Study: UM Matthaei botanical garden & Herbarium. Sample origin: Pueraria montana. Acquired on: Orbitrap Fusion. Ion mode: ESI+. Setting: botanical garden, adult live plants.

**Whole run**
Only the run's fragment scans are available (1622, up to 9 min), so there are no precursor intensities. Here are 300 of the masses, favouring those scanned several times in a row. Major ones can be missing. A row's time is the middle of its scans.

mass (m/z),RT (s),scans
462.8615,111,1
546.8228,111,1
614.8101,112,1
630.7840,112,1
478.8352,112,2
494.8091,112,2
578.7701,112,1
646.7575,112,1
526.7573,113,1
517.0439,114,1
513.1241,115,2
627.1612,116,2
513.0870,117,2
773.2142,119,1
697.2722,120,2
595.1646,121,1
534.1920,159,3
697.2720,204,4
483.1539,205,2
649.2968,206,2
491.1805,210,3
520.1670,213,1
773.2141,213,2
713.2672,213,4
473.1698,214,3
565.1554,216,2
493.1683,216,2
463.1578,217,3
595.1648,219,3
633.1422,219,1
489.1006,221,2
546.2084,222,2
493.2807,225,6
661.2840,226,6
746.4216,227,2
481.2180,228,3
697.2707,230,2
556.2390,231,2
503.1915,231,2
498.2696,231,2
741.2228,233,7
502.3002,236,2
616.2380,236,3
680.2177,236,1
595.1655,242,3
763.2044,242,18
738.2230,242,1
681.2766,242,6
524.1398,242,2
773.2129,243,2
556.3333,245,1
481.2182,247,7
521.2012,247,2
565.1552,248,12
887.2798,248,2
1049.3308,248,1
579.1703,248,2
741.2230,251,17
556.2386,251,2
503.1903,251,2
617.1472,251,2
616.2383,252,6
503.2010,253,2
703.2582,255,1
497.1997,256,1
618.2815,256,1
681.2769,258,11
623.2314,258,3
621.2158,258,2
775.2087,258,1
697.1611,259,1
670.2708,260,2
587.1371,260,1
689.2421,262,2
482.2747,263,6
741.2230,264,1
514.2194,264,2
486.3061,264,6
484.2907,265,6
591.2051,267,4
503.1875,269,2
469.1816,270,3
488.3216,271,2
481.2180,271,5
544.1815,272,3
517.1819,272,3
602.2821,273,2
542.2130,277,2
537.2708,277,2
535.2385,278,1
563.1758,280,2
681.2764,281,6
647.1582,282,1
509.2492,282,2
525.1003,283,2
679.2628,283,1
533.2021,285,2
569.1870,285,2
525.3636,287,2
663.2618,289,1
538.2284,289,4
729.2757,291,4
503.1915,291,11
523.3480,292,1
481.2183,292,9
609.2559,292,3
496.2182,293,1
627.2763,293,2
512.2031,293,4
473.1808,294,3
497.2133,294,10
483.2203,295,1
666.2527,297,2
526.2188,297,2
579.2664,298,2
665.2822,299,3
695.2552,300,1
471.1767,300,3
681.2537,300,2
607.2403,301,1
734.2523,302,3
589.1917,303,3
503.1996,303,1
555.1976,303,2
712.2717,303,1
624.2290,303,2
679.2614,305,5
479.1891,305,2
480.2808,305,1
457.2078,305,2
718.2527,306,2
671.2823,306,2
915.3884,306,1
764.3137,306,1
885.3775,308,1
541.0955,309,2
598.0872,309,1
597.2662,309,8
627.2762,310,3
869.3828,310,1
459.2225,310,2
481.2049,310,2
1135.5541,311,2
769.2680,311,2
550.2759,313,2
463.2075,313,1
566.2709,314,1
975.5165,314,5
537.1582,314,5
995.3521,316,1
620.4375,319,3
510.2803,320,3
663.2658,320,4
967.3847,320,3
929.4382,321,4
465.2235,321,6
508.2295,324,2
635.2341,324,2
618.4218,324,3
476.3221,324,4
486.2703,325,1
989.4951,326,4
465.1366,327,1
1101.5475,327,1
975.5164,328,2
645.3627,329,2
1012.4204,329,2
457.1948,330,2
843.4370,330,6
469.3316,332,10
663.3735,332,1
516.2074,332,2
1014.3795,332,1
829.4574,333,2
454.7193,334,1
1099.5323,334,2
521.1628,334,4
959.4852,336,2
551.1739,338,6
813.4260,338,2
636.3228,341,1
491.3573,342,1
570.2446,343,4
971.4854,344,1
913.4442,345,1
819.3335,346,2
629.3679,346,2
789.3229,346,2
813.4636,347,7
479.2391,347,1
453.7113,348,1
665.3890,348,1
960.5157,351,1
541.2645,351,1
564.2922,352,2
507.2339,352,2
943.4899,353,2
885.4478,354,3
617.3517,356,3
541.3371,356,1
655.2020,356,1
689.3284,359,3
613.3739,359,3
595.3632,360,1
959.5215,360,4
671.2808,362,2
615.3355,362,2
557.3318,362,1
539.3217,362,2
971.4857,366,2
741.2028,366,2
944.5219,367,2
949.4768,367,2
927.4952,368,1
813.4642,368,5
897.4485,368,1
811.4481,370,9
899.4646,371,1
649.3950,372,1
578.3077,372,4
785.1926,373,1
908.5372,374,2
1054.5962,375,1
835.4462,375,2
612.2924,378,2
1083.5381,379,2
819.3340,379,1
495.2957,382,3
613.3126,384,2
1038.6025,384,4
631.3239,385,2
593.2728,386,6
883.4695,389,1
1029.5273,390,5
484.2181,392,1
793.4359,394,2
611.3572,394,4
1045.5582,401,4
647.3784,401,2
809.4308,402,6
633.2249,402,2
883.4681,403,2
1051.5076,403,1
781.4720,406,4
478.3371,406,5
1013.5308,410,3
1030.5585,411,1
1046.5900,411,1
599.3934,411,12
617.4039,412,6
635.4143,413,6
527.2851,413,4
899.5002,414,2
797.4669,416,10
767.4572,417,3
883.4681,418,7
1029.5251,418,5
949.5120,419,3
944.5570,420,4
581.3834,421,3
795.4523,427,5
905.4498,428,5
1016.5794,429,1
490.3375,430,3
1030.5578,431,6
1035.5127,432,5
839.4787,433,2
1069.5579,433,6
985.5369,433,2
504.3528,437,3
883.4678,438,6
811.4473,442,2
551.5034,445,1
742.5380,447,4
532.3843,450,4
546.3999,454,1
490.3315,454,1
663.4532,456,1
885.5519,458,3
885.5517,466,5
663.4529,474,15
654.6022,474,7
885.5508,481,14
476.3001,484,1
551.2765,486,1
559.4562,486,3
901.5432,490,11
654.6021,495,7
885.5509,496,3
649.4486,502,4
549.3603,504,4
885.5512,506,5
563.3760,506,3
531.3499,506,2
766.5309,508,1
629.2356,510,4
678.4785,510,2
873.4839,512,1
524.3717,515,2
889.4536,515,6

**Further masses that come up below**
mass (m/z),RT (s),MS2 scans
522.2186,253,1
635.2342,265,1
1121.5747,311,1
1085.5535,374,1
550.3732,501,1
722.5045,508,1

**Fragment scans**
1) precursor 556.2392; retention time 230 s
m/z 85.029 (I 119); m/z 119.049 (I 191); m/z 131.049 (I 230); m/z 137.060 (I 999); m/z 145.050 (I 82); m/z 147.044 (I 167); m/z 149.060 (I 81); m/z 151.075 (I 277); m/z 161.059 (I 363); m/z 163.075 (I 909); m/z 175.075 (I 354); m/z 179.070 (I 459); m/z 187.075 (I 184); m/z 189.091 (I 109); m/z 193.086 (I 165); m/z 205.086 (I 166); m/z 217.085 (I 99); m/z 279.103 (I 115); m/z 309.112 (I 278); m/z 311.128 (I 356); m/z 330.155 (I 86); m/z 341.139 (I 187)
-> Tentatively COc1cc(C(OC2OC(CO)C(O)C(O)C2O)C(CO)Oc2ccc(C=CCO)cc2OC)ccc1O or a related isomer (C26H34O12, [M+NH4]+). Estimated probability 0.53.
Assigned peaks: 85.029 C4H5O2+; 119.049 C8H7O+; 131.049 C9H7O+; 137.060 C8H9O2+; 145.050 C6H9O4+; 147.044 C9H7O2+; 149.060 C9H9O2+; 151.075 C9H11O2+; 161.059 C10H9O2+; 163.075 C10H11O2+; 175.075 C11H11O2+; 179.070 C10H11O3+; 187.075 C12H11O2+; 189.091 C12H13O2+; 193.086 C11H13O3+; 205.086 C12H13O3+; 217.085 C13H13O3+; 279.103 C18H15O3+; 330.155 C15H24NO7+

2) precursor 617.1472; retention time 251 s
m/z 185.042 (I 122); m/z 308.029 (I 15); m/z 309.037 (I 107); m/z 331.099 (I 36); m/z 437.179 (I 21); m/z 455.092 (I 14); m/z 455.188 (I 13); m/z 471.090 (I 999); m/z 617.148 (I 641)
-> Kaempferol-3-O-glucoside-7-O-rhamnoside, CC1OC(Oc2cc(O)c3c(=O)c(OC4OC(CO)C(O)C(O)C4O)c(-c4ccc(O)cc4)oc3c2)C(O)C(O)C1O or a close isomer (C27H30O15, [M+Na]+). Estimated probability 0.95. Likely class: Flavonoids.
Candidates for C27H30O15 [M+Na]+, with the chance of each: 0.31 Kaempferol-3-O-glucoside-7-O-rhamnoside, CC1OC(Oc2cc(O)c3c(=O)c(OC4OC(CO)C(O)C(O)C4O)c(-c4ccc(O)cc4)oc3c2)C(O)C(O)C1O; 0.11 kaempferol 3-O-rhamnoside-7-O-glucoside, CC1OC(Oc2c(-c3ccc(O)cc3)oc3cc(OC4OC(CO)C(O)C(O)C4O)cc(O)c3c2=O)C(O)C(O)C1O; 0.03 CC1OC(Oc2cc(O)cc3oc(-c4ccc(O)cc4)c(OC4OC(CO)C(O)C(O)C4O)c(=O)c23)C(O)C(O)C1O; 0.55 other
Assigned peaks: 185.042 C6H10NaO5+; 309.037 C15H10NaO6+; 471.090 C21H20NaO11+ (loss of C6H10O4); 617.148 C27H30NaO15+ precursor

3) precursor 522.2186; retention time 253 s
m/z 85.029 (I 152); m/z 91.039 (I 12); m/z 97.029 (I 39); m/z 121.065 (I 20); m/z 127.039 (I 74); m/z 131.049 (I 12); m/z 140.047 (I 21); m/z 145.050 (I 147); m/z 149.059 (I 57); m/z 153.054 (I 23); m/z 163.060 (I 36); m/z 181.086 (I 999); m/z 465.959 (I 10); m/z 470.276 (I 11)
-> Tentatively C=CCc1cc(OC)c(OC2OC(CO)C(O)C(O)C2O)c(OC2OC(CO)C(O)C(O)C2O)c1 or a related isomer (C22H32O13, [M+NH4]+). Estimated probability 0.51. Likely class: Organooxygen compounds.
Assigned peaks: 85.029 C4H5O2+; 127.039 C6H7O3+; 145.050 C6H9O4+; 149.059 C9H9O2+; 181.086 C10H13O3+

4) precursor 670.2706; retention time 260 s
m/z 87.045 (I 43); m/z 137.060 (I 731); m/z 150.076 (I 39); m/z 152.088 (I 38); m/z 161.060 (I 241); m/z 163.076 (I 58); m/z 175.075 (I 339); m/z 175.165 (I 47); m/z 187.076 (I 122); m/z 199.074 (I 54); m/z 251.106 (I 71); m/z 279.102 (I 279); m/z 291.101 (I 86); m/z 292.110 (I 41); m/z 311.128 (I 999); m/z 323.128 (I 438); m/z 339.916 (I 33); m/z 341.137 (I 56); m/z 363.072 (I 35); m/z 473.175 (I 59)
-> Tentatively COc1cc(C2Oc3c(OC)cc(C=CCOC4OC(CO)C(O)C(O)C4OC4OCC(O)(CO)C4O)cc3C2CO)ccc1O or a related isomer (C31H40O15, [M+NH4]+). Estimated probability 0.52. Likely class: 2-arylbenzofuran flavonoids.
Assigned peaks: 87.045 C4H7O2+; 137.060 C8H9O2+; 161.060 C10H9O2+; 163.076 C10H11O2+; 175.075 C11H11O2+; 187.076 C12H11O2+; 251.106 C17H15O2+; 279.102 C18H15O3+; 291.101 C19H15O3+; 311.128 C19H19O4+; 323.128 C20H19O4+; 341.137 C20H21O5+

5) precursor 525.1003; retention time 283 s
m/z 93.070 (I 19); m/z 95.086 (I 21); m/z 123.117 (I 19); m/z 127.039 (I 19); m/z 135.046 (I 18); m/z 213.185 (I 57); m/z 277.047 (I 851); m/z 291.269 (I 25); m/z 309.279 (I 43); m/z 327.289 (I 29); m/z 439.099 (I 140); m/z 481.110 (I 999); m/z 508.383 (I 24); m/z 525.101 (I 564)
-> [M+Na]+ of C24H22O12; probably Malonyldaidzin, O=C(O)CC(=O)OCC1OC(Oc2ccc3c(=O)c(-c4ccc(O)cc4)coc3c2)C(O)C(O)C1O or a near isomer. Estimated probability 0.83.
Candidates for C24H22O12 [M+Na]+, with the chance of each: 0.27 Malonyldaidzin, O=C(O)CC(=O)OCC1OC(Oc2ccc3c(=O)c(-c4ccc(O)cc4)coc3c2)C(O)C(O)C1O; 0.14 O=C(O)CC(=O)OCC1OC(Oc2cc(O)c3c(=O)cc(-c4ccccc4)oc3c2)C(O)C(O)C1O; 0.05 O=C(O)CC(=O)OCC1OC(Oc2cc(O)c3c(=O)c(-c4ccccc4)coc3c2)C(O)C(O)C1O; 0.04 O=C(O)CC(=O)OCC1OC(Oc2cccc3c(=O)c(-c4ccc(O)cc4)coc23)C(O)C(O)C1O; 0.50 other
Assigned peaks: 277.047 C15H10NaO4+; 439.099 C21H20NaO9+ (loss of C3H2O3); 481.110 C23H22NaO10+ (loss of CO2); 525.101 C24H22NaO12+ precursor

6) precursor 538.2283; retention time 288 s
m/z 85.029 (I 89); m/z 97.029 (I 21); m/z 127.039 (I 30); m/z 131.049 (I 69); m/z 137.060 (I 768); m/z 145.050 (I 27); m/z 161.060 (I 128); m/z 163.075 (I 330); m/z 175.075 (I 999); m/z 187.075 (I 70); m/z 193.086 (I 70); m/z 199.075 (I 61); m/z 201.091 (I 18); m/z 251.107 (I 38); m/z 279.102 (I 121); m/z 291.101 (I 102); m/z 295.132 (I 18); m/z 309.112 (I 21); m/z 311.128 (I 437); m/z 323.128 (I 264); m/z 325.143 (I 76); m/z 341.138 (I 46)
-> Tentatively COc1cc(C2Oc3c(OC)cc(C=CCO)cc3C2COC2OC(CO)C(O)C(O)C2O)ccc1O or a related isomer (C26H32O11, [M+NH4]+). Estimated probability 0.52. Likely class: 2-arylbenzofuran flavonoids.
Assigned peaks: 85.029 C4H5O2+; 131.049 C9H7O+; 137.060 C8H9O2+; 161.060 C10H9O2+; 163.075 C10H11O2+; 175.075 C11H11O2+; 187.075 C12H11O2+; 193.086 C11H13O3+; 199.075 C13H11O2+; 279.102 C18H15O3+; 291.101 C19H15O3+; 311.128 C19H19O4+; 325.143 C20H21O4+; 341.138 C20H21O5+ (loss of C6H15NO6)

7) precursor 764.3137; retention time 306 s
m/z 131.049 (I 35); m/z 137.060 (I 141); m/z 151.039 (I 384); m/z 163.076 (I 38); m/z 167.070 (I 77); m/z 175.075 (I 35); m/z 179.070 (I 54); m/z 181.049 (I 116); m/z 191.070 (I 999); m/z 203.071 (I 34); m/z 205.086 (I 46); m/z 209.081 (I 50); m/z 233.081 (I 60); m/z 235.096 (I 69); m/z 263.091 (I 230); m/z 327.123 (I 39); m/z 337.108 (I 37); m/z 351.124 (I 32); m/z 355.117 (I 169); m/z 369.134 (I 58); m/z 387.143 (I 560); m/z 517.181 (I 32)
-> Tentatively COc1cc(C2OC(c3cc(OC)c(OC(CO)C(O)c4ccc(OC5OC(CO)C(O)C(O)C5O)c(OC)c4)c(OC)c3)C3COCC23)ccc1O or a related isomer (C37H46O16, [M+NH4]+). Estimated probability 0.52. Likely class: Lignan glycosides.
Assigned peaks: 137.060 C8H9O2+; 151.039 C8H7O3+; 167.070 C9H11O3+; 179.070 C10H11O3+; 181.049 C9H9O4+; 191.070 C11H11O3+; 205.086 C12H13O3+; 209.081 C11H13O4+; 233.081 C13H13O4+; 235.096 C13H15O4+; 263.091 C14H15O5+; 355.117 C20H19O6+; 369.134 C21H21O6+; 387.143 C21H23O7+

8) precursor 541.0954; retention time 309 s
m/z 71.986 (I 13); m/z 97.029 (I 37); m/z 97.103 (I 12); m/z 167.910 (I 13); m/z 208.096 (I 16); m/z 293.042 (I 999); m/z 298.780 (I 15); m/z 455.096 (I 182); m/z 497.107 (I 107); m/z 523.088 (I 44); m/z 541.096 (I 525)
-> [M+Na]+ of C24H22O13; probably O=C(O)CC(=O)OCC1OC(Oc2cc(O)c3c(=O)cc(-c4ccc(O)cc4)oc3c2)C(O)C(O)C1O or a near isomer. Estimated probability 0.83.
Candidates for C24H22O13 [M+Na]+, with the chance of each: 0.16 O=C(O)CC(=O)OCC1OC(Oc2cc(O)c3c(=O)cc(-c4ccc(O)cc4)oc3c2)C(O)C(O)C1O; 0.06 Malonylgenistin, O=C(O)CC(=O)OCC1OC(Oc2cc(O)c3c(=O)c(-c4ccc(O)cc4)coc3c2)C(O)C(O)C1O; 0.78 other
Assigned peaks: 293.042 C15H10NaO5+; 455.096 C21H20NaO10+ (loss of C3H2O3); 497.107 C23H22NaO11+ (loss of CO2); 541.096 C24H22NaO13+ precursor

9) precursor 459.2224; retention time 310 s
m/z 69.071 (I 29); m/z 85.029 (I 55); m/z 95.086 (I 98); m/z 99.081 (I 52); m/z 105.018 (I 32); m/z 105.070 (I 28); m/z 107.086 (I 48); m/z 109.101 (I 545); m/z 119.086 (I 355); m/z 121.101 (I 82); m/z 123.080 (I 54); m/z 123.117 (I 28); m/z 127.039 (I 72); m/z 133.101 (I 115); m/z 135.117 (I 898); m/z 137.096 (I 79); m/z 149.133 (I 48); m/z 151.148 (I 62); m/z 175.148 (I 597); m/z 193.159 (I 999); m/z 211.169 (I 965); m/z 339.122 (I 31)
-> Tentatively CC1=CC(=O)CC(C)(C)C1CCC(C)OC1OC(COC(=O)CC(=O)O)C(O)C(O)C1O or a related isomer (C22H34O10, [M+H]+). Estimated probability 0.70. Likely class: Fatty Acyls.
Assigned peaks: 85.029 C4H5O2+; 95.086 C7H11+; 99.081 C6H11O+; 107.086 C8H11+; 109.101 C8H13+; 119.086 C9H11+; 121.101 C9H13+; 123.080 C8H11O+; 127.039 C6H7O3+; 133.101 C10H13+; 135.117 C10H15+; 137.096 C9H13O+; 149.133 C11H17+; 151.148 C11H19+; 175.148 C13H19+; 193.159 C13H21O+; 211.169 C13H23O2+

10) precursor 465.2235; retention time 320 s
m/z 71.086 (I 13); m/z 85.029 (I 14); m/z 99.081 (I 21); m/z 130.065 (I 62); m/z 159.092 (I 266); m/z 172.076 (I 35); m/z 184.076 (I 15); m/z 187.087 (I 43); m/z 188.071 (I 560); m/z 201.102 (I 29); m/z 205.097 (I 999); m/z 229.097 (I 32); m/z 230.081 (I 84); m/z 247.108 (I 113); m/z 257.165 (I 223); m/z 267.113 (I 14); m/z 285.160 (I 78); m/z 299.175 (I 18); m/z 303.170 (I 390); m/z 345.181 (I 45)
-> Tentatively CCCCCC(=O)NC(Cc1cn(C2OC(CO)C(O)C(O)C2O)c2ccccc12)C(=O)O or a related isomer (C23H32N2O8, [M+H]+). Estimated probability 0.50.
Candidates for C23H32N2O8 [M+H]+, with the chance of each: 0.18 CCCCCC(=O)NC(Cc1cn(C2OC(CO)C(O)C(O)C2O)c2ccccc12)C(=O)O; 0.82 other
Assigned peaks: 130.065 C9H8N+; 159.092 C10H11N2+; 187.087 C11H11N2O+; 188.071 C11H10NO2+; 205.097 C11H13N2O2+; 230.081 C13H12NO3+; 247.108 C13H15N2O3+; 257.165 C16H21N2O+; 285.160 C17H21N2O2+ (loss of C6H12O6); 303.170 C17H23N2O3+ (loss of C6H10O5); 345.181 C19H25N2O4+ (loss of C4H8O4)

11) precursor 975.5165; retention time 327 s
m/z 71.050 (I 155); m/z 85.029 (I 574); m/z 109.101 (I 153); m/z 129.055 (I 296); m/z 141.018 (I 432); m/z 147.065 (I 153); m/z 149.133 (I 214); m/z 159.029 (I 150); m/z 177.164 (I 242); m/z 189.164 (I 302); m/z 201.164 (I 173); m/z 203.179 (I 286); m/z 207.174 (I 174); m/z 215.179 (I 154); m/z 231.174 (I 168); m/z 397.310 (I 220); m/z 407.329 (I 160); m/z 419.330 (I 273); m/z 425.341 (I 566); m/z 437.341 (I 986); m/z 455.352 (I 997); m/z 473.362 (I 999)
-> Tentatively CC1OC(OC2C(OC3C(OC4CCC5(C)C(CCC6(C)C5CC=C5C7CC(C)(CO)C(O)C(O)C7(C)CCC56C)C4(C)CO)OC(C(=O)O)C(O)C3O)OC(CO)C(O)C2O)C(O)C(O)C1O or a related isomer (C48H78O20, [M+H]+). Estimated probability 0.52. Likely class: Prenol lipids.
Assigned peaks: 71.050 C4H7O+; 85.029 C4H5O2+; 109.101 C8H13+; 129.055 C6H9O3+; 141.018 C6H5O4+; 147.065 C6H11O4+; 149.133 C11H17+; 159.029 C6H7O5+; 177.164 C13H21+; 189.164 C14H21+; 201.164 C15H21+; 203.179 C15H23+; 207.174 C14H23O+; 215.179 C16H23+; 231.174 C16H23O+; 397.310 C27H41O2+; 407.329 C29H43O+; 419.330 C30H43O+; 425.341 C29H45O2+; 437.341 C30H45O2+; 455.352 C30H47O3+; 473.362 C30H49O4+

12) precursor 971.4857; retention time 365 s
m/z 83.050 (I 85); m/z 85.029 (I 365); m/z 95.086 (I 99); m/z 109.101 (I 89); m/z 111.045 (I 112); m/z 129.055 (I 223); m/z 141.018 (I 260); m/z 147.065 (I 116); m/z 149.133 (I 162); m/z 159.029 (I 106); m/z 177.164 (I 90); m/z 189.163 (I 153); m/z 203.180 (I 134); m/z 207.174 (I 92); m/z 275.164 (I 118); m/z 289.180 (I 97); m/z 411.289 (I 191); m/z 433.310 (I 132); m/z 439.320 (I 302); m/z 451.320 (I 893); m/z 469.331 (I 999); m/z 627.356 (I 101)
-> Tentatively CC1OC(OC2C(OC3C(OC4CCC5(C)C(CCC6(C)C5CC=C5C7CC(C)(C(=O)O)CC(=O)C7(C)CCC56C)C4(C)CO)OC(C(=O)O)C(O)C3O)OC(CO)C(O)C2O)C(O)C(O)C1O or a related isomer (C48H74O20, [M+H]+). Estimated probability 0.51.
Assigned peaks: 83.050 C5H7O+; 85.029 C4H5O2+; 95.086 C7H11+; 109.101 C8H13+; 111.045 C6H7O2+; 129.055 C6H9O3+; 141.018 C6H5O4+; 147.065 C6H11O4+; 149.133 C11H17+; 159.029 C6H7O5+; 177.164 C13H21+; 189.163 C14H21+; 203.180 C15H23+; 207.174 C14H23O+; 275.164 C17H23O3+; 289.180 C18H25O3+; 411.289 C27H39O3+; 433.310 C30H41O2+; 439.320 C29H43O3+; 451.320 C30H43O3+; 469.331 C30H45O4+; 627.356 C29H55O14+

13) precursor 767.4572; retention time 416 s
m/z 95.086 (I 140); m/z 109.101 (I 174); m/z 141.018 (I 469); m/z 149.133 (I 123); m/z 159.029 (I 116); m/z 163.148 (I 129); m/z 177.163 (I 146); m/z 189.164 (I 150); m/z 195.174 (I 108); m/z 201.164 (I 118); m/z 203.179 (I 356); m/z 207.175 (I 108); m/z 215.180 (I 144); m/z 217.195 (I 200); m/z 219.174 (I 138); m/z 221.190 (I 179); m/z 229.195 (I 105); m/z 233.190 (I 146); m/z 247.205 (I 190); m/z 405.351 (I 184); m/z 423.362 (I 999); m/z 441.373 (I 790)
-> [M+H]+ of C41H66O13; probably Soyasaponin IV, CC1(C)CC(O)C2(C)CCC3(C)C(=CCC4C5(C)CCC(OC6OC(C(=O)O)C(O)C(O)C6OC6OCC(O)C(O)C6O)C(C)(CO)C5CCC43C)C2C1 or a near isomer. Estimated probability 0.83.
Candidates for C41H66O13 [M+H]+, with the chance of each: 0.30 Soyasaponin IV, CC1(C)CC(O)C2(C)CCC3(C)C(=CCC4C5(C)CCC(OC6OC(C(=O)O)C(O)C(O)C6OC6OCC(O)C(O)C6O)C(C)(CO)C5CCC43C)C2C1; 0.05 CC1(C)CC(O)C2(C)CCC3(C)C(=CCC4C5(C)CCC(OC6OC(C(=O)O)C(O)C(O)C6OC6OC(CO)C(O)C6O)C(C)(CO)C5CCC43C)C2C1; 0.65 other
Assigned peaks: 95.086 C7H11+; 109.101 C8H13+; 141.018 C6H5O4+; 149.133 C11H17+; 159.029 C6H7O5+; 163.148 C12H19+; 177.163 C13H21+; 189.164 C14H21+; 195.174 C13H23O+; 201.164 C15H21+; 203.179 C15H23+; 207.175 C14H23O+; 215.180 C16H23+; 217.195 C16H25+; 219.174 C15H23O+; 221.190 C15H25O+; 229.195 C17H25+; 233.190 C16H25O+; 247.205 C17H27O+; 405.351 C30H45+; 423.362 C30H47O+; 441.373 C30H49O2+

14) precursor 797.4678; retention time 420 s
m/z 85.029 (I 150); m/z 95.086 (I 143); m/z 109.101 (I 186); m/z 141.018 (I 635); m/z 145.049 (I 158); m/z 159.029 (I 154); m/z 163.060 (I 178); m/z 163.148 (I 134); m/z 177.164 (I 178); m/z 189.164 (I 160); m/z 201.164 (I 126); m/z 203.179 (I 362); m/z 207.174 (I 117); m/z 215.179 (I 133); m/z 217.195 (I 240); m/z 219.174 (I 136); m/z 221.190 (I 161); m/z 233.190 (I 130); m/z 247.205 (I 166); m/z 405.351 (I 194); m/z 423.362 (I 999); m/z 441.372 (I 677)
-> Tentatively Soyasaponin III, CC1(C)CC(O)C2(C)CCC3(C)C(=CCC4C5(C)CCC(OC6OC(C(=O)O)C(O)C(O)C6OC6OC(CO)C(O)C(O)C6O)C(C)(CO)C5CCC43C)C2C1 or a related isomer (C42H68O14, [M+H]+). Estimated probability 0.52.
Candidates for C42H68O14 [M+H]+, with the chance of each: 0.29 Soyasaponin III, CC1(C)CC(O)C2(C)CCC3(C)C(=CCC4C5(C)CCC(OC6OC(C(=O)O)C(O)C(O)C6OC6OC(CO)C(O)C(O)C6O)C(C)(CO)C5CCC43C)C2C1; 0.71 other
Assigned peaks: 85.029 C4H5O2+; 95.086 C7H11+; 109.101 C8H13+; 141.018 C6H5O4+; 145.049 C6H9O4+; 159.029 C6H7O5+; 163.060 C6H11O5+; 163.148 C12H19+; 177.164 C13H21+; 189.164 C14H21+; 201.164 C15H21+; 203.179 C15H23+; 207.174 C14H23O+; 215.179 C16H23+; 217.195 C16H25+; 219.174 C15H23O+; 221.190 C15H25O+; 233.190 C16H25O+; 247.205 C17H27O+; 405.351 C30H45+; 423.362 C30H47O+; 441.372 C30H49O2+

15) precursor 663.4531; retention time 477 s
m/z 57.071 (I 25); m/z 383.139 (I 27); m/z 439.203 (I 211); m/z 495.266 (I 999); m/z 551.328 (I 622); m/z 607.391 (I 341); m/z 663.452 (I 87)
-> [M+H]+, C42H63O4P, CC(C)(C)c1ccc(OP(=O)(Oc2ccc(C(C)(C)C)cc2C(C)(C)C)Oc2ccc(C(C)(C)C)cc2C(C)(C)C)c(C(C)(C)C)c1, Tris(2,4-di-tert-butylphenyl)phosphate [level 2]. Belongs to Organic acids and derivatives > Organic phosphoric acids and derivatives.
Assigned peaks: 439.203 C26H32O4P+; 495.266 C30H40O4P+ (loss of C12H24); 551.328 C34H48O4P+ (loss of C8H16); 607.391 C38H56O4P+ (loss of C4H8); 663.452 C42H64O4P+ precursor

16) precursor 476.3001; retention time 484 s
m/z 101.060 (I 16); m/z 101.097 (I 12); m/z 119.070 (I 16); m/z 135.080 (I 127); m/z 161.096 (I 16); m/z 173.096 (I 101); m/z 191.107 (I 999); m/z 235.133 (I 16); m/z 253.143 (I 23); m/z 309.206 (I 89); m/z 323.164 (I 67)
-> [M+NH4]+ of C27H38O6, probably CCCCOCCOCC(O)COc1ccc(C(C)(C)c2ccc(OCC3CO3)cc2)cc1. Estimated probability 0.78. Likely class: Benzene and substituted derivatives.
Candidates for C27H38O6 [M+NH4]+, with the chance of each: 0.78 CCCCOCCOCC(O)COc1ccc(C(C)(C)c2ccc(OCC3CO3)cc2)cc1; 0.22 other
Assigned peaks: 135.080 C9H11O+; 173.096 C12H13O+; 191.107 C12H15O2+; 309.206 C18H29O4+ (loss of C9H13NO2)

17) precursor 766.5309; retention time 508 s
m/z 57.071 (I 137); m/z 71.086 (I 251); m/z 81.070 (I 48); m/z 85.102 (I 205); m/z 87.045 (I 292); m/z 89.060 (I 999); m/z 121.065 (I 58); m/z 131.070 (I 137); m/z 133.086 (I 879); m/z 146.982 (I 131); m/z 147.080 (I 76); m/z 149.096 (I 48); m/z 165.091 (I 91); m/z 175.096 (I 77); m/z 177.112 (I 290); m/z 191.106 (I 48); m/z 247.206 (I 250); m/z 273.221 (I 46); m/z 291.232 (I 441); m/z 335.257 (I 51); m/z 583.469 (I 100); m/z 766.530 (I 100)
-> Tentatively CCCCCCCCCc1ccc(OCCOCCOCCOCCOCCOCCOCCOCCOCCOCCOCCOCCO)cc1 or a related isomer (C39H72O13, [M+NH4]+). Estimated probability 0.52.
Candidates for C39H72O13 [M+NH4]+, with the chance of each: 0.33 CCCCCCCCCc1ccc(OCCOCCOCCOCCOCCOCCOCCOCCOCCOCCOCCOCCO)cc1; 0.04 CCCCCCC(C)(C)c1ccc(OCCOCCOCCOCCOCCOCCOCCOCCOCCOCCOCCOCCO)cc1; 0.63 other
Assigned peaks: 57.071 C4H9+; 71.086 C5H11+; 81.070 C6H9+; 85.102 C6H13+; 87.045 C4H7O2+; 89.060 C4H9O2+; 121.065 C8H9O+; 131.070 C6H11O3+; 133.086 C6H13O3+; 147.080 C10H11O+; 149.096 C10H13O+; 165.091 C10H13O2+; 175.096 C8H15O4+; 177.112 C8H17O4+; 191.106 C12H15O2+; 247.206 C17H27O+; 273.221 C19H29O+; 291.232 C19H31O2+; 335.257 C21H35O3+; 766.530 C39H76NO13+ precursor

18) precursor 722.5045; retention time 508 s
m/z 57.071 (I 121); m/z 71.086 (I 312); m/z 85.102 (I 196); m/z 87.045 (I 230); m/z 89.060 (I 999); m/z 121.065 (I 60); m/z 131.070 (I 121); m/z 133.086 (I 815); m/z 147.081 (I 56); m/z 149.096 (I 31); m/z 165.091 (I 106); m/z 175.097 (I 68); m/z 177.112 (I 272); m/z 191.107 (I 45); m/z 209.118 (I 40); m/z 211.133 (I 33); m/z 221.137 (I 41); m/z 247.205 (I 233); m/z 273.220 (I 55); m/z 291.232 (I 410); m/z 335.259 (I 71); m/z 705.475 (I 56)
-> Tentatively CCCCCCCCCc1ccc(OCCOCCOCCOCCOCCOCCOCCOCCOCCOCCOCCO)cc1 or a related isomer (C37H68O12, [M+NH4]+). Estimated probability 0.52. Likely class: Phenol ethers.
Candidates for C37H68O12 [M+NH4]+, with the chance of each: 0.37 CCCCCCCCCc1ccc(OCCOCCOCCOCCOCCOCCOCCOCCOCCOCCOCCO)cc1; 0.11 CCCCCCC(C)(C)c1ccc(OCCOCCOCCOCCOCCOCCOCCOCCOCCOCCOCCO)cc1; 0.06 CCC(C)CCC(CC)c1ccc(OCCOCCOCCOCCOCCOCCOCCOCCOCCOCCOCCO)cc1; 0.46 other
Assigned peaks: 57.071 C4H9+; 71.086 C5H11+; 85.102 C6H13+; 87.045 C4H7O2+; 89.060 C4H9O2+; 121.065 C8H9O+; 131.070 C6H11O3+; 133.086 C6H13O3+; 147.081 C10H11O+; 165.091 C10H13O2+; 175.097 C8H15O4+; 177.112 C8H17O4+; 191.107 C12H15O2+; 209.118 C12H17O3+; 247.205 C17H27O+; 273.220 C19H29O+; 291.232 C19H31O2+; 335.259 C21H35O3+

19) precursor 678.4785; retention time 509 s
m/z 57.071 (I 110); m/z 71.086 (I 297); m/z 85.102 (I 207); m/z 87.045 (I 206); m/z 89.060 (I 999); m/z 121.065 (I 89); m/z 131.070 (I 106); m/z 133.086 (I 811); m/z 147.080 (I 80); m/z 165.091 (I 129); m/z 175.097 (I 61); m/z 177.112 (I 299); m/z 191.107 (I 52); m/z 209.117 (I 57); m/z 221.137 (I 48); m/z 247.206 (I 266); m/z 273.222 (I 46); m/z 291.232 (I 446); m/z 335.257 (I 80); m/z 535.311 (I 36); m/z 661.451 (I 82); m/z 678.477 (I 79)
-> Tentatively CCCCCCCCCc1ccc(OCCOCCOCCOCCOCCOCCOCCOCCOCCOCCO)cc1 or a related isomer (C35H64O11, [M+NH4]+). Estimated probability 0.52. Likely class: Phenol ethers.
Candidates for C35H64O11 [M+NH4]+, with the chance of each: 0.18 CCCCCCCCCc1ccc(OCCOCCOCCOCCOCCOCCOCCOCCOCCOCCO)cc1; 0.14 CCCCCCC(C)(C)c1ccc(OCCOCCOCCOCCOCCOCCOCCOCCOCCOCCO)cc1; 0.06 CC(C)CC(C)CC(C)c1ccc(OCCOCCOCCOCCOCCOCCOCCOCCOCCOCCO)cc1; 0.62 other
Assigned peaks: 57.071 C4H9+; 71.086 C5H11+; 85.102 C6H13+; 87.045 C4H7O2+; 89.060 C4H9O2+; 121.065 C8H9O+; 131.070 C6H11O3+; 133.086 C6H13O3+; 147.080 C10H11O+; 165.091 C10H13O2+; 175.097 C8H15O4+; 177.112 C8H17O4+; 191.107 C12H15O2+; 209.117 C12H17O3+; 247.206 C17H27O+; 273.222 C19H29O+; 291.232 C19H31O2+; 335.257 C21H35O3+; 661.451 C35H65O11+ (loss of NH3); 678.477 C35H68NO11+ precursor

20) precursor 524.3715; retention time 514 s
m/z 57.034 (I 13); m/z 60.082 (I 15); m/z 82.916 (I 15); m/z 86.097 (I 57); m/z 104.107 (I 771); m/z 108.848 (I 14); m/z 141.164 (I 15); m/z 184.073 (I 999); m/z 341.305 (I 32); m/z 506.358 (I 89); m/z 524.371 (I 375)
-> Level 3: LPC 18:0 | C26H54NO7P | [M+H]+. Branching and the place of the chain on the backbone are not determined.
Assigned peaks: 86.097 C5H12N+; 104.107 C5H14NO+; 184.073 C5H15NO4P+; 506.358 C26H53NO6P+ (loss of H2O); 524.371 C26H55NO7P+ precursor

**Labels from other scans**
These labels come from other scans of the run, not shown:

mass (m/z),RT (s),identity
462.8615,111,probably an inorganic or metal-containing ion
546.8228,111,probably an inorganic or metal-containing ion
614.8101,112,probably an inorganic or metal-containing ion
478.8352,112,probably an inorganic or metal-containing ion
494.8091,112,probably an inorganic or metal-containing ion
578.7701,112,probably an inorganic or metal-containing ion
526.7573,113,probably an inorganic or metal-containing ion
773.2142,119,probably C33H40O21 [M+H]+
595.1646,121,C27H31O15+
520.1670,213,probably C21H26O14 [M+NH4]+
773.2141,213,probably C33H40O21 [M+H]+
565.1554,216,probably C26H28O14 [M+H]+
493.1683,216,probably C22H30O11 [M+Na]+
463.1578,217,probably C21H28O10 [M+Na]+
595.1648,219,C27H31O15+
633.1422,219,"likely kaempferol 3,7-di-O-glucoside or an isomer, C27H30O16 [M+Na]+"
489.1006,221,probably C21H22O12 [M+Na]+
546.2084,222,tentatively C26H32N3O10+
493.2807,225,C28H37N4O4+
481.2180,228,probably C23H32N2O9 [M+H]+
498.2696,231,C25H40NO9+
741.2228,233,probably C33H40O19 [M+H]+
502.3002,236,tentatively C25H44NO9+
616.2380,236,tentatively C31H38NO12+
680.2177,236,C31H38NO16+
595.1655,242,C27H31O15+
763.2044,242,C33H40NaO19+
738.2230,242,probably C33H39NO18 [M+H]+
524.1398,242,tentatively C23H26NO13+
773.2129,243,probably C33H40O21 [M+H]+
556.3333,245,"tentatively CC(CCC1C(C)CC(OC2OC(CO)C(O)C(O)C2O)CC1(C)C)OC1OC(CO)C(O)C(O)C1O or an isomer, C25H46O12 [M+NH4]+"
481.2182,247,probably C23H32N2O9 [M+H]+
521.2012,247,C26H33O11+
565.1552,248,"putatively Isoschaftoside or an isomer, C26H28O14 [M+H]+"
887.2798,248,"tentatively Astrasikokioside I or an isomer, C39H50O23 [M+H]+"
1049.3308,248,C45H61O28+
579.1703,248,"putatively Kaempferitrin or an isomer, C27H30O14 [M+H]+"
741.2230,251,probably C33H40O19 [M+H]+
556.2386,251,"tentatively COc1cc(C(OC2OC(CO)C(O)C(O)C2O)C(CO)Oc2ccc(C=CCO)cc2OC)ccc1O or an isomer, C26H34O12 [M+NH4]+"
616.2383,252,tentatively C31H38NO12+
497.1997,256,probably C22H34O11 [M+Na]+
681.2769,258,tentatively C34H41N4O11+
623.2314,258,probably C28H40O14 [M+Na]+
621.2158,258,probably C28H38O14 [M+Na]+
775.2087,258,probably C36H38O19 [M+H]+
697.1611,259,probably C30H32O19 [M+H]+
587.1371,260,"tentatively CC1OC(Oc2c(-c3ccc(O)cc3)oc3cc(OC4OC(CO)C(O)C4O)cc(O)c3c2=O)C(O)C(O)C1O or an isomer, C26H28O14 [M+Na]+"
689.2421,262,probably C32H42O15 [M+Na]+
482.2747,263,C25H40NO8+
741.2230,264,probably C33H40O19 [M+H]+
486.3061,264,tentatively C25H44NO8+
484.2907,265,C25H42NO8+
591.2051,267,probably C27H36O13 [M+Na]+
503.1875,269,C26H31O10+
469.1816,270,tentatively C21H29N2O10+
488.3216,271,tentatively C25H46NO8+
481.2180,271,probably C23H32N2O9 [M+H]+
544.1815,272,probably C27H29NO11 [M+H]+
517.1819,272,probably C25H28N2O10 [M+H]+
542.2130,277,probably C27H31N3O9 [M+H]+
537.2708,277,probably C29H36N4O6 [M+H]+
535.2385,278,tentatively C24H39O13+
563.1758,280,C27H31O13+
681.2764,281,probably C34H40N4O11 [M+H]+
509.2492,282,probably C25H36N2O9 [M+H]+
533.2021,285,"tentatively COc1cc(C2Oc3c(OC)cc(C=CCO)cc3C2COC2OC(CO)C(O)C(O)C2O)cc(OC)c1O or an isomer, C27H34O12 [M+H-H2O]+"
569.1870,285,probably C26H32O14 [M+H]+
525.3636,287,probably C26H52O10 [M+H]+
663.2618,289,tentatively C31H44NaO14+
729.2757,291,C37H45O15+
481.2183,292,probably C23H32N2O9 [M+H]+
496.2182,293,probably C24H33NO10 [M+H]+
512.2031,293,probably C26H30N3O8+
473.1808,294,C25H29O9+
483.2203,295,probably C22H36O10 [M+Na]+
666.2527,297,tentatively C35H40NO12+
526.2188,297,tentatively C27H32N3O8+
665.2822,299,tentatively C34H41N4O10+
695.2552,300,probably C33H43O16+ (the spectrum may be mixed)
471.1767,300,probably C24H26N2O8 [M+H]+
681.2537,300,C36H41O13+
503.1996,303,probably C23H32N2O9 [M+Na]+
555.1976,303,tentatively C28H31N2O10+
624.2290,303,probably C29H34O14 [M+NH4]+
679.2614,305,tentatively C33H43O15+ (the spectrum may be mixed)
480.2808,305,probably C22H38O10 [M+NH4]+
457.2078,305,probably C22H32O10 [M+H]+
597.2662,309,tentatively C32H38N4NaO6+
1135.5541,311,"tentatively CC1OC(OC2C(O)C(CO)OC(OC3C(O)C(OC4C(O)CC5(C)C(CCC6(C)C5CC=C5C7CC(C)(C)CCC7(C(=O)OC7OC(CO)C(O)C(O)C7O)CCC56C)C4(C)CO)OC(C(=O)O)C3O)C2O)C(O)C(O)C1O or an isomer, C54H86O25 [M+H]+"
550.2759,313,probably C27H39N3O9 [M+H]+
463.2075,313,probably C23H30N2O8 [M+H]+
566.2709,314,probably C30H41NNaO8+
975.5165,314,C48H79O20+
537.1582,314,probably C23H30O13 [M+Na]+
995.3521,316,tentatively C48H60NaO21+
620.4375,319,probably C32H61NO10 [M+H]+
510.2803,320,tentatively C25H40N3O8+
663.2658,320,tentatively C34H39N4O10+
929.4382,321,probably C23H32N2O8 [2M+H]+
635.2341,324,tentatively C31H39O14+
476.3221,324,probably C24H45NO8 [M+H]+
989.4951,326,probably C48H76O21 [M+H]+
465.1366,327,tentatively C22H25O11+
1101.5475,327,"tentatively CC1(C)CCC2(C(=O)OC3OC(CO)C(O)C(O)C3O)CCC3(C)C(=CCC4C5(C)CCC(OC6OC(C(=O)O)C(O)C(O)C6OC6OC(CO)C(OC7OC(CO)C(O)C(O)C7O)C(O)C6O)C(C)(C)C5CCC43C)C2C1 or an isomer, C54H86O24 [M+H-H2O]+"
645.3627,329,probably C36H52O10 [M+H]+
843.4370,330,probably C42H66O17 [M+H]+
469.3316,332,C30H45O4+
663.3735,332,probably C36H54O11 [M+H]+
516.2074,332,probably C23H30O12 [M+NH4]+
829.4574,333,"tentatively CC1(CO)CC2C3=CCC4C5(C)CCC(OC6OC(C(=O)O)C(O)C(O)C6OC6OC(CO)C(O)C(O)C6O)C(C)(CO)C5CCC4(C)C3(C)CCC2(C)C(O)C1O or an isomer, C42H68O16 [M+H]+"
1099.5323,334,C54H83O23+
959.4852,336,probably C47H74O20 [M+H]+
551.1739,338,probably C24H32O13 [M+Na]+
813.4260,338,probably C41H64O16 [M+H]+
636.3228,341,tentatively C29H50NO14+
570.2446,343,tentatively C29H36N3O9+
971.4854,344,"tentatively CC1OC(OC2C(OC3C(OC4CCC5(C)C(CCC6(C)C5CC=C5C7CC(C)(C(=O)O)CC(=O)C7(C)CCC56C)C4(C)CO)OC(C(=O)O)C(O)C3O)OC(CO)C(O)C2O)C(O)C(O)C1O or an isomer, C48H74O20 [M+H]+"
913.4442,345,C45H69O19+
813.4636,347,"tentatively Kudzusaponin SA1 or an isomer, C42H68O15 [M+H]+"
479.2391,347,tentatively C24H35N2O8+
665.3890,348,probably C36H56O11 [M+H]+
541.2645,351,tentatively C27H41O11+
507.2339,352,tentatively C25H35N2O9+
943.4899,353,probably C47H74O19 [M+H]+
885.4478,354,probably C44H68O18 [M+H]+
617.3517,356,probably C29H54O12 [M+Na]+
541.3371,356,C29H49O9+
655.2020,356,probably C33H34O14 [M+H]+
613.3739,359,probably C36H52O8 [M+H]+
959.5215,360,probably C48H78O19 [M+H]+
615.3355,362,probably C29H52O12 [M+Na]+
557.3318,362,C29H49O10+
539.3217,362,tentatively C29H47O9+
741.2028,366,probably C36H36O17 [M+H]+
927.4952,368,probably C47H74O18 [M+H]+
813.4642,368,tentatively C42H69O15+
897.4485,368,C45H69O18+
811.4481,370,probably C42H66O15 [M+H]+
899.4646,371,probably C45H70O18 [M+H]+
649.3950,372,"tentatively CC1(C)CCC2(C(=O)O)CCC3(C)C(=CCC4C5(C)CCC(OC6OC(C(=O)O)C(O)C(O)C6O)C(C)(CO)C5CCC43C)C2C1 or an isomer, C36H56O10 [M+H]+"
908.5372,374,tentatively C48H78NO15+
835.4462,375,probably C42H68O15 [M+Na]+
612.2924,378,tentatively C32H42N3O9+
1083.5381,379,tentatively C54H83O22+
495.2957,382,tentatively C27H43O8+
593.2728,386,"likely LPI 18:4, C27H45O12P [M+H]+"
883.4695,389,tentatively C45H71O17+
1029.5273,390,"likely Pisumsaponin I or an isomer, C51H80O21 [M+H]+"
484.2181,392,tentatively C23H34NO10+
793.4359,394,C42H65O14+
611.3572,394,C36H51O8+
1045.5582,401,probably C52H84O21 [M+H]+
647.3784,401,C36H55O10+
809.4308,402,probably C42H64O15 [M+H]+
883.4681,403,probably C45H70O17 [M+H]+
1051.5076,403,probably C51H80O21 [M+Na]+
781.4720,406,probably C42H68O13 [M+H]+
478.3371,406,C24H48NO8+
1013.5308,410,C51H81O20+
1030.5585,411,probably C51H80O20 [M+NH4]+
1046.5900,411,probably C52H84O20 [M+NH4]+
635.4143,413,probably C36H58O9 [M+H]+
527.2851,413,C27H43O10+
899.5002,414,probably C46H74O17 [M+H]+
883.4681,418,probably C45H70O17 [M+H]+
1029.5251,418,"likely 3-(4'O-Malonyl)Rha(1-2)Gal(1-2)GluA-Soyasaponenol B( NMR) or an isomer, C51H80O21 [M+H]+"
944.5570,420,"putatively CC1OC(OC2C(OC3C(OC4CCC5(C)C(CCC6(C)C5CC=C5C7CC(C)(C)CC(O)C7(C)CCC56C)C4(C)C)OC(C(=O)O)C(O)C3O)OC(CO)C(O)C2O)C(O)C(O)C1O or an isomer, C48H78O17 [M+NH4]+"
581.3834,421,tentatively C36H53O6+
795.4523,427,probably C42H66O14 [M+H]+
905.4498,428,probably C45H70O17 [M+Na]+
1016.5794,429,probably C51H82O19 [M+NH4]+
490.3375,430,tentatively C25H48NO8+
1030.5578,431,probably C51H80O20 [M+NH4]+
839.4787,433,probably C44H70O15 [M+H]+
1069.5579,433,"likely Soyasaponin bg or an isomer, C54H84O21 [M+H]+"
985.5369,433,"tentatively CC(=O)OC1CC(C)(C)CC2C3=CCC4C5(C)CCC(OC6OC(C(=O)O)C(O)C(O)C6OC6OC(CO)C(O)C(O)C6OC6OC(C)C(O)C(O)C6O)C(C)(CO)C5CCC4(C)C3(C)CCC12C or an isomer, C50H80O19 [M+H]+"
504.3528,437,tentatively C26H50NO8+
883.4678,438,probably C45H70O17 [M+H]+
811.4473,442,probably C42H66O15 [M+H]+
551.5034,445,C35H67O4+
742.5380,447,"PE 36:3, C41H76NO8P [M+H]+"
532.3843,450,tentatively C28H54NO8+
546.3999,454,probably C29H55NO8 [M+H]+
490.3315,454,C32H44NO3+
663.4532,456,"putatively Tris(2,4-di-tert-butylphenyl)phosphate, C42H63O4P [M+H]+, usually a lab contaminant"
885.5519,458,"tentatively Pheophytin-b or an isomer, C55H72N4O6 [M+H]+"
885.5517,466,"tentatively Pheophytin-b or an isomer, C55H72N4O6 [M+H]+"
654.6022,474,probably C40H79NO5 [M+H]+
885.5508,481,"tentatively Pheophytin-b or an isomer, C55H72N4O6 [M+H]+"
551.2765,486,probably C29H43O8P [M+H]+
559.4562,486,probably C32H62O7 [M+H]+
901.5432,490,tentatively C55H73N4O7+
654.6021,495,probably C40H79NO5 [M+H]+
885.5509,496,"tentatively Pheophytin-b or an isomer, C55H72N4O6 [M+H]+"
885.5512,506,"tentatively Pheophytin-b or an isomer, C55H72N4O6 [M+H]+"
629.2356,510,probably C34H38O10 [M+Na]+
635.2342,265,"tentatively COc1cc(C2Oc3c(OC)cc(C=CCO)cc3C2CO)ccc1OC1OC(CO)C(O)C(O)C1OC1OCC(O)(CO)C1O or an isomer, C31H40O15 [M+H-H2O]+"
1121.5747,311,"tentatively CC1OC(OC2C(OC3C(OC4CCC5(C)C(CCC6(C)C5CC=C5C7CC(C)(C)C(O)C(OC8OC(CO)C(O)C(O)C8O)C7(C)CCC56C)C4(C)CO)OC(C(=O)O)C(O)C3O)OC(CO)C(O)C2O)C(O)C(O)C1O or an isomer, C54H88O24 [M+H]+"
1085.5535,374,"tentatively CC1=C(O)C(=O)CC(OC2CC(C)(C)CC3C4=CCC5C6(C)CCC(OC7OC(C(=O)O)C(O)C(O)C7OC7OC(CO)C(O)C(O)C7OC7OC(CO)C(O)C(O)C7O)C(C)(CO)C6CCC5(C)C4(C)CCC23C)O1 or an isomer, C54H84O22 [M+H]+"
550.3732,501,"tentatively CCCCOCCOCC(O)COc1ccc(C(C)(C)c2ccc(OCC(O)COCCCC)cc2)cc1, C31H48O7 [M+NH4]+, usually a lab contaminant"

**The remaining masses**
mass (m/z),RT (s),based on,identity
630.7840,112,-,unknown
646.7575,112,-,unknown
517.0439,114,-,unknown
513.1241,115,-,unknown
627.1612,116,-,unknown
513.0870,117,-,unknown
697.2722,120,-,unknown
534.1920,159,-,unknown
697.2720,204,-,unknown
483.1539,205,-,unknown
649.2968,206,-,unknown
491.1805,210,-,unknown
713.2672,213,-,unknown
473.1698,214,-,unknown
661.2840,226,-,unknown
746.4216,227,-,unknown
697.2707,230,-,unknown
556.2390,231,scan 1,"tentatively COc1cc(C(OC2OC(CO)C(O)C(O)C2O)C(CO)Oc2ccc(C=CCO)cc2OC)ccc1O or an isomer, C26H34O12 [M+NH4]+"
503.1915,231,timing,probably [M+H-2H2O]+ of the molecule that gives 556.2390 (C26H34O12)
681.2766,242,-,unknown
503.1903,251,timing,probably [M+H-2H2O]+ of the molecule that gives 556.2386 (C26H34O12)
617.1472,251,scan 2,"Kaempferol-3-O-glucoside-7-O-rhamnoside or an isomer, C27H30O15 [M+Na]+"
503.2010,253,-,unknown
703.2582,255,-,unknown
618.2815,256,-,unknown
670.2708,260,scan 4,"tentatively COc1cc(C2Oc3c(OC)cc(C=CCOC4OC(CO)C(O)C(O)C4OC4OCC(O)(CO)C4O)cc3C2CO)ccc1O or an isomer, C31H40O15 [M+NH4]+"
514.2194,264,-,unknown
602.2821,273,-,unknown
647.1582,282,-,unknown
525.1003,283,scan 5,"likely Malonyldaidzin or an isomer, C24H22O12 [M+Na]+"
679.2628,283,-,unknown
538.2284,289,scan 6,"tentatively COc1cc(C2Oc3c(OC)cc(C=CCO)cc3C2COC2OC(CO)C(O)C(O)C2O)ccc1O or an isomer, C26H32O11 [M+NH4]+"
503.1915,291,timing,probably [M+H-H2O]+ of the molecule that gives 538.2284 (C26H32O11)
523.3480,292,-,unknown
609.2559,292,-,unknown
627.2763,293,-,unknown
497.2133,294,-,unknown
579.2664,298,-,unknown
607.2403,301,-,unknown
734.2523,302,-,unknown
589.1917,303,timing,probably [M+H-H2O]+ of the molecule that gives 624.2290 (C29H34O14)
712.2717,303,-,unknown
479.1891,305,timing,probably [M+Na]+ of the molecule that gives 457.2078 (C22H32O10)
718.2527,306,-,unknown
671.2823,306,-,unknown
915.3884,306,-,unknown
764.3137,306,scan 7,"tentatively COc1cc(C2OC(c3cc(OC)c(OC(CO)C(O)c4ccc(OC5OC(CO)C(O)C(O)C5O)c(OC)c4)c(OC)c3)C3COCC23)ccc1O or an isomer, C37H46O16 [M+NH4]+"
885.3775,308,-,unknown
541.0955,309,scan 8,"likely O=C(O)CC(=O)OCC1OC(Oc2cc(O)c3c(=O)cc(-c4ccc(O)cc4)oc3c2)C(O)C(O)C1O or an isomer, C24H22O13 [M+Na]+"
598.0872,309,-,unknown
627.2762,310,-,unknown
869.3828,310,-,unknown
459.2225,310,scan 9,"tentatively CC1=CC(=O)CC(C)(C)C1CCC(C)OC1OC(COC(=O)CC(=O)O)C(O)C(O)C1O or an isomer, C22H34O10 [M+H]+"
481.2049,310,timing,probably [M+Na]+ of the molecule that gives 459.2225 (C22H34O10)
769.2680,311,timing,probably [M+Na]+ of the molecule that gives 764.3137 (C37H46O16)
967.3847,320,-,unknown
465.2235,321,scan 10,"tentatively CCCCCC(=O)NC(Cc1cn(C2OC(CO)C(O)C(O)C2O)c2ccccc12)C(=O)O or an isomer, C23H32N2O8 [M+H]+"
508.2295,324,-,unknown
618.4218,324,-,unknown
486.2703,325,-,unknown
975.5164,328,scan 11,"tentatively CC1OC(OC2C(OC3C(OC4CCC5(C)C(CCC6(C)C5CC=C5C7CC(C)(CO)C(O)C(O)C7(C)CCC56C)C4(C)CO)OC(C(=O)O)C(O)C3O)OC(CO)C(O)C2O)C(O)C(O)C1O or an isomer, C48H78O20 [M+H]+"
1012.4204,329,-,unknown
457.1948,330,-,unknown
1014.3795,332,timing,probably [2M+NH4]+ of the molecule that gives 516.2074 (C23H30O12)
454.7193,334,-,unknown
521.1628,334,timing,probably [M+Na]+ of the molecule that gives 516.2074 (C23H30O12)
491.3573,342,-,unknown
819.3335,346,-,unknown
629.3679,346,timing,probably [M+H-2H2O]+ of the molecule that gives 665.3890 (C36H56O11)
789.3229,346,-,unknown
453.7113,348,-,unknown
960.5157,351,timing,probably [M+NH4]+ of the molecule that gives 943.4899 (C47H74O19)
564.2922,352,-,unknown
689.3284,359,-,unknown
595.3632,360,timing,probably [M+H-H2O]+ of the molecule that gives 613.3739 (C36H52O8)
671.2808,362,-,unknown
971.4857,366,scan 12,"tentatively CC1OC(OC2C(OC3C(OC4CCC5(C)C(CCC6(C)C5CC=C5C7CC(C)(C(=O)O)CC(=O)C7(C)CCC56C)C4(C)CO)OC(C(=O)O)C(O)C3O)OC(CO)C(O)C2O)C(O)C(O)C1O or an isomer, C48H74O20 [M+H]+"
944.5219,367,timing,probably [M+NH4]+ of the molecule that gives 927.4952 (C47H74O18)
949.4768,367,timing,probably [M+Na]+ of the molecule that gives 927.4952 (C47H74O18)
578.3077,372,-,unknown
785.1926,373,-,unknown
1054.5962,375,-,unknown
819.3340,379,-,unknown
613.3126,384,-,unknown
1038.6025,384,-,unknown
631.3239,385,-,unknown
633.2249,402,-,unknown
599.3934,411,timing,probably [M+H-2H2O]+ of the molecule that gives 635.4143 (C36H58O9)
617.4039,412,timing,probably [M+H-H2O]+ of the molecule that gives 635.4143 (C36H58O9)
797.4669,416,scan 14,"tentatively Soyasaponin III or an isomer, C42H68O14 [M+H]+"
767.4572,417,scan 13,"likely Soyasaponin IV or an isomer, C41H66O13 [M+H]+"
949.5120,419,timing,probably [M+Na]+ of the molecule that gives 944.5570 (C48H78O17)
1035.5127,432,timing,probably [M+Na]+ of the molecule that gives 1030.5578 (C51H80O20)
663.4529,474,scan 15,"putatively Tris(2,4-di-tert-butylphenyl)phosphate, C42H63O4P [M+H]+, usually a lab contaminant"
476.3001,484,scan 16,"likely CCCCOCCOCC(O)COc1ccc(C(C)(C)c2ccc(OCC3CO3)cc2)cc1, C27H38O6 [M+NH4]+, usually a lab contaminant"
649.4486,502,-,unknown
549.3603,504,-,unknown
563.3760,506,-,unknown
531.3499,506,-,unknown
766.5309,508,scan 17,"tentatively CCCCCCCCCc1ccc(OCCOCCOCCOCCOCCOCCOCCOCCOCCOCCOCCOCCO)cc1 or an isomer, C39H72O13 [M+NH4]+, usually a lab contaminant"
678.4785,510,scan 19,"tentatively CCCCCCCCCc1ccc(OCCOCCOCCOCCOCCOCCOCCOCCOCCOCCO)cc1 or an isomer, C35H64O11 [M+NH4]+, usually a lab contaminant"
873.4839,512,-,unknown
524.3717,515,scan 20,"LPC 18:0, C26H54NO7P [M+H]+"
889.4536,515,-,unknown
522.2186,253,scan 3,"tentatively C=CCc1cc(OC)c(OC2OC(CO)C(O)C(O)C2O)c(OC2OC(CO)C(O)C(O)C2O)c1 or an isomer, C22H32O13 [M+NH4]+"
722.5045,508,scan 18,"tentatively CCCCCCCCCc1ccc(OCCOCCOCCOCCOCCOCCOCCOCCOCCOCCOCCO)cc1 or an isomer, C37H68O12 [M+NH4]+, usually a lab contaminant"

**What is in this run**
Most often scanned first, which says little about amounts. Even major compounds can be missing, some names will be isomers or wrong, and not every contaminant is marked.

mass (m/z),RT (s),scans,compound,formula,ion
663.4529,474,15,"putatively Tris(2,4-di-tert-butylphenyl)phosphate, usually a lab contaminant",C42H63O4P,[M+H]+
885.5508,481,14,tentatively Pheophytin-b or an isomer,C55H72N4O6,[M+H]+
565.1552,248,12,putatively Isoschaftoside or an isomer,C26H28O14,[M+H]+
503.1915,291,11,tentatively COc1cc(C2Oc3c(OC)cc(C=CCO)cc3C2COC2OC(CO)C(O)C(O)C2O)ccc1O or an isomer,C26H32O11,probably [M+H-H2O]+
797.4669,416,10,tentatively Soyasaponin III or an isomer,C42H68O14,[M+H]+
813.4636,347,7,tentatively Kudzusaponin SA1 or an isomer,C42H68O15,[M+H]+
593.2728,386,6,likely LPI 18:4,C27H45O12P,[M+H]+
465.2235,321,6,tentatively CCCCCC(=O)NC(Cc1cn(C2OC(CO)C(O)C(O)C2O)c2ccccc12)C(=O)O or an isomer,C23H32N2O8,[M+H]+
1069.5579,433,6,likely Soyasaponin bg or an isomer,C54H84O21,[M+H]+
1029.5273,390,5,likely Pisumsaponin I or an isomer,C51H80O21,[M+H]+
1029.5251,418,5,likely 3-(4'O-Malonyl)Rha(1-2)Gal(1-2)GluA-Soyasaponenol B( NMR) or an isomer,C51H80O21,[M+H]+
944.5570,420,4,putatively CC1OC(OC2C(OC3C(OC4CCC5(C)C(CCC6(C)C5CC=C5C7CC(C)(C)CC(O)C7(C)CCC56C)C4(C)C)OC(C(=O)O)C(O)C3O)OC(CO)C(O)C2O)C(O)C(O)C1O or an isomer,C48H78O17,[M+NH4]+
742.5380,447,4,PE 36:3,C41H76NO8P,[M+H]+
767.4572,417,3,likely Soyasaponin IV or an isomer,C41H66O13,[M+H]+
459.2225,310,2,tentatively CC1=CC(=O)CC(C)(C)C1CCC(C)OC1OC(COC(=O)CC(=O)O)C(O)C(O)C1O or an isomer,C22H34O10,[M+H]+
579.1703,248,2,putatively Kaempferitrin or an isomer,C27H30O14,[M+H]+
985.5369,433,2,tentatively CC(=O)OC1CC(C)(C)CC2C3=CCC4C5(C)CCC(OC6OC(C(=O)O)C(O)C(O)C6OC6OC(CO)C(O)C(O)C6OC6OC(C)C(O)C(O)C6O)C(C)(CO)C5CCC4(C)C3(C)CCC12C or an isomer,C50H80O19,[M+H]+
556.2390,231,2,tentatively COc1cc(C(OC2OC(CO)C(O)C(O)C2O)C(CO)Oc2ccc(C=CCO)cc2OC)ccc1O or an isomer,C26H34O12,[M+NH4]+
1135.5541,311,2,tentatively CC1OC(OC2C(O)C(CO)OC(OC3C(O)C(OC4C(O)CC5(C)C(CCC6(C)C5CC=C5C7CC(C)(C)CCC7(C(=O)OC7OC(CO)C(O)C(O)C7O)CCC56C)C4(C)CO)OC(C(=O)O)C3O)C2O)C(O)C(O)C1O or an isomer,C54H86O25,[M+H]+
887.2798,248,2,tentatively Astrasikokioside I or an isomer,C39H50O23,[M+H]+
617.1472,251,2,Kaempferol-3-O-glucoside-7-O-rhamnoside or an isomer,C27H30O15,[M+Na]+
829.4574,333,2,tentatively CC1(CO)CC2C3=CCC4C5(C)CCC(OC6OC(C(=O)O)C(O)C(O)C6OC6OC(CO)C(O)C(O)C6O)C(C)(CO)C5CCC4(C)C3(C)CCC2(C)C(O)C1O or an isomer,C42H68O16,[M+H]+
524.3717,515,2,LPC 18:0,C26H54NO7P,[M+H]+
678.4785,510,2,"tentatively CCCCCCCCCc1ccc(OCCOCCOCCOCCOCCOCCOCCOCCOCCOCCO)cc1 or an isomer, usually a lab contaminant",C35H64O11,[M+NH4]+
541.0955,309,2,likely O=C(O)CC(=O)OCC1OC(Oc2cc(O)c3c(=O)cc(-c4ccc(O)cc4)oc3c2)C(O)C(O)C1O or an isomer,C24H22O13,[M+Na]+
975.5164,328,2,tentatively CC1OC(OC2C(OC3C(OC4CCC5(C)C(CCC6(C)C5CC=C5C7CC(C)(CO)C(O)C(O)C7(C)CCC56C)C4(C)CO)OC(C(=O)O)C(O)C3O)OC(CO)C(O)C2O)C(O)C(O)C1O or an isomer,C48H78O20,[M+H]+
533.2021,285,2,tentatively COc1cc(C2Oc3c(OC)cc(C=CCO)cc3C2COC2OC(CO)C(O)C(O)C2O)cc(OC)c1O or an isomer,C27H34O12,[M+H-H2O]+
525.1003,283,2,likely Malonyldaidzin or an isomer,C24H22O12,[M+Na]+
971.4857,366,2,tentatively CC1OC(OC2C(OC3C(OC4CCC5(C)C(CCC6(C)C5CC=C5C7CC(C)(C(=O)O)CC(=O)C7(C)CCC56C)C4(C)CO)OC(C(=O)O)C(O)C3O)OC(CO)C(O)C2O)C(O)C(O)C1O or an isomer,C48H74O20,[M+H]+
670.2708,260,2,tentatively COc1cc(C2Oc3c(OC)cc(C=CCOC4OC(CO)C(O)C(O)C4OC4OCC(O)(CO)C4O)cc3C2CO)ccc1O or an isomer,C31H40O15,[M+NH4]+
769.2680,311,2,tentatively COc1cc(C2OC(c3cc(OC)c(OC(CO)C(O)c4ccc(OC5OC(CO)C(O)C(O)C5O)c(OC)c4)c(OC)c3)C3COCC23)ccc1O or an isomer,C37H46O16,probably [M+Na]+
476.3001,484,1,"likely CCCCOCCOCC(O)COc1ccc(C(C)(C)c2ccc(OCC3CO3)cc2)cc1, usually a lab contaminant",C27H38O6,[M+NH4]+
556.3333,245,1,tentatively CC(CCC1C(C)CC(OC2OC(CO)C(O)C(O)C2O)CC1(C)C)OC1OC(CO)C(O)C(O)C1O or an isomer,C25H46O12,[M+NH4]+
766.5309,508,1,"tentatively CCCCCCCCCc1ccc(OCCOCCOCCOCCOCCOCCOCCOCCOCCOCCOCCOCCO)cc1 or an isomer, usually a lab contaminant",C39H72O13,[M+NH4]+
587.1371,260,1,tentatively CC1OC(Oc2c(-c3ccc(O)cc3)oc3cc(OC4OC(CO)C(O)C4O)cc(O)c3c2=O)C(O)C(O)C1O or an isomer,C26H28O14,[M+Na]+
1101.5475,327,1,tentatively CC1(C)CCC2(C(=O)OC3OC(CO)C(O)C(O)C3O)CCC3(C)C(=CCC4C5(C)CCC(OC6OC(C(=O)O)C(O)C(O)C6OC6OC(CO)C(OC7OC(CO)C(O)C(O)C7O)C(O)C6O)C(C)(C)C5CCC43C)C2C1 or an isomer,C54H86O24,[M+H-H2O]+
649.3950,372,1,tentatively CC1(C)CCC2(C(=O)O)CCC3(C)C(=CCC4C5(C)CCC(OC6OC(C(=O)O)C(O)C(O)C6O)C(C)(CO)C5CCC43C)C2C1 or an isomer,C36H56O10,[M+H]+
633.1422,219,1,"likely kaempferol 3,7-di-O-glucoside or an isomer",C27H30O16,[M+Na]+
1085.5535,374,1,tentatively CC1=C(O)C(=O)CC(OC2CC(C)(C)CC3C4=CCC5C6(C)CCC(OC7OC(C(=O)O)C(O)C(O)C7OC7OC(CO)C(O)C(O)C7OC7OC(CO)C(O)C(O)C7O)C(C)(CO)C6CCC5(C)C4(C)CCC23C)O1 or an isomer,C54H84O22,[M+H]+
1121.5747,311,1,tentatively CC1OC(OC2C(OC3C(OC4CCC5(C)C(CCC6(C)C5CC=C5C7CC(C)(C)C(O)C(OC8OC(CO)C(O)C(O)C8O)C7(C)CCC56C)C4(C)CO)OC(C(=O)O)C(O)C3O)OC(CO)C(O)C2O)C(O)C(O)C1O or an isomer,C54H88O24,[M+H]+
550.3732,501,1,"tentatively CCCCOCCOCC(O)COc1ccc(C(C)(C)c2ccc(OCC(O)COCCCC)cc2)cc1, usually a lab contaminant",C31H48O7,[M+NH4]+
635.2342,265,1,tentatively COc1cc(C2Oc3c(OC)cc(C=CCO)cc3C2CO)ccc1OC1OC(CO)C(O)C(O)C1OC1OCC(O)(CO)C1O or an isomer,C31H40O15,[M+H-H2O]+
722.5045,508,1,"tentatively CCCCCCCCCc1ccc(OCCOCCOCCOCCOCCOCCOCCOCCOCCOCCOCCO)cc1 or an isomer, usually a lab contaminant",C37H68O12,[M+NH4]+
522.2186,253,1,tentatively C=CCc1cc(OC)c(OC2OC(CO)C(O)C(O)C2O)c(OC2OC(CO)C(O)C(O)C2O)c1 or an isomer,C22H32O13,[M+NH4]+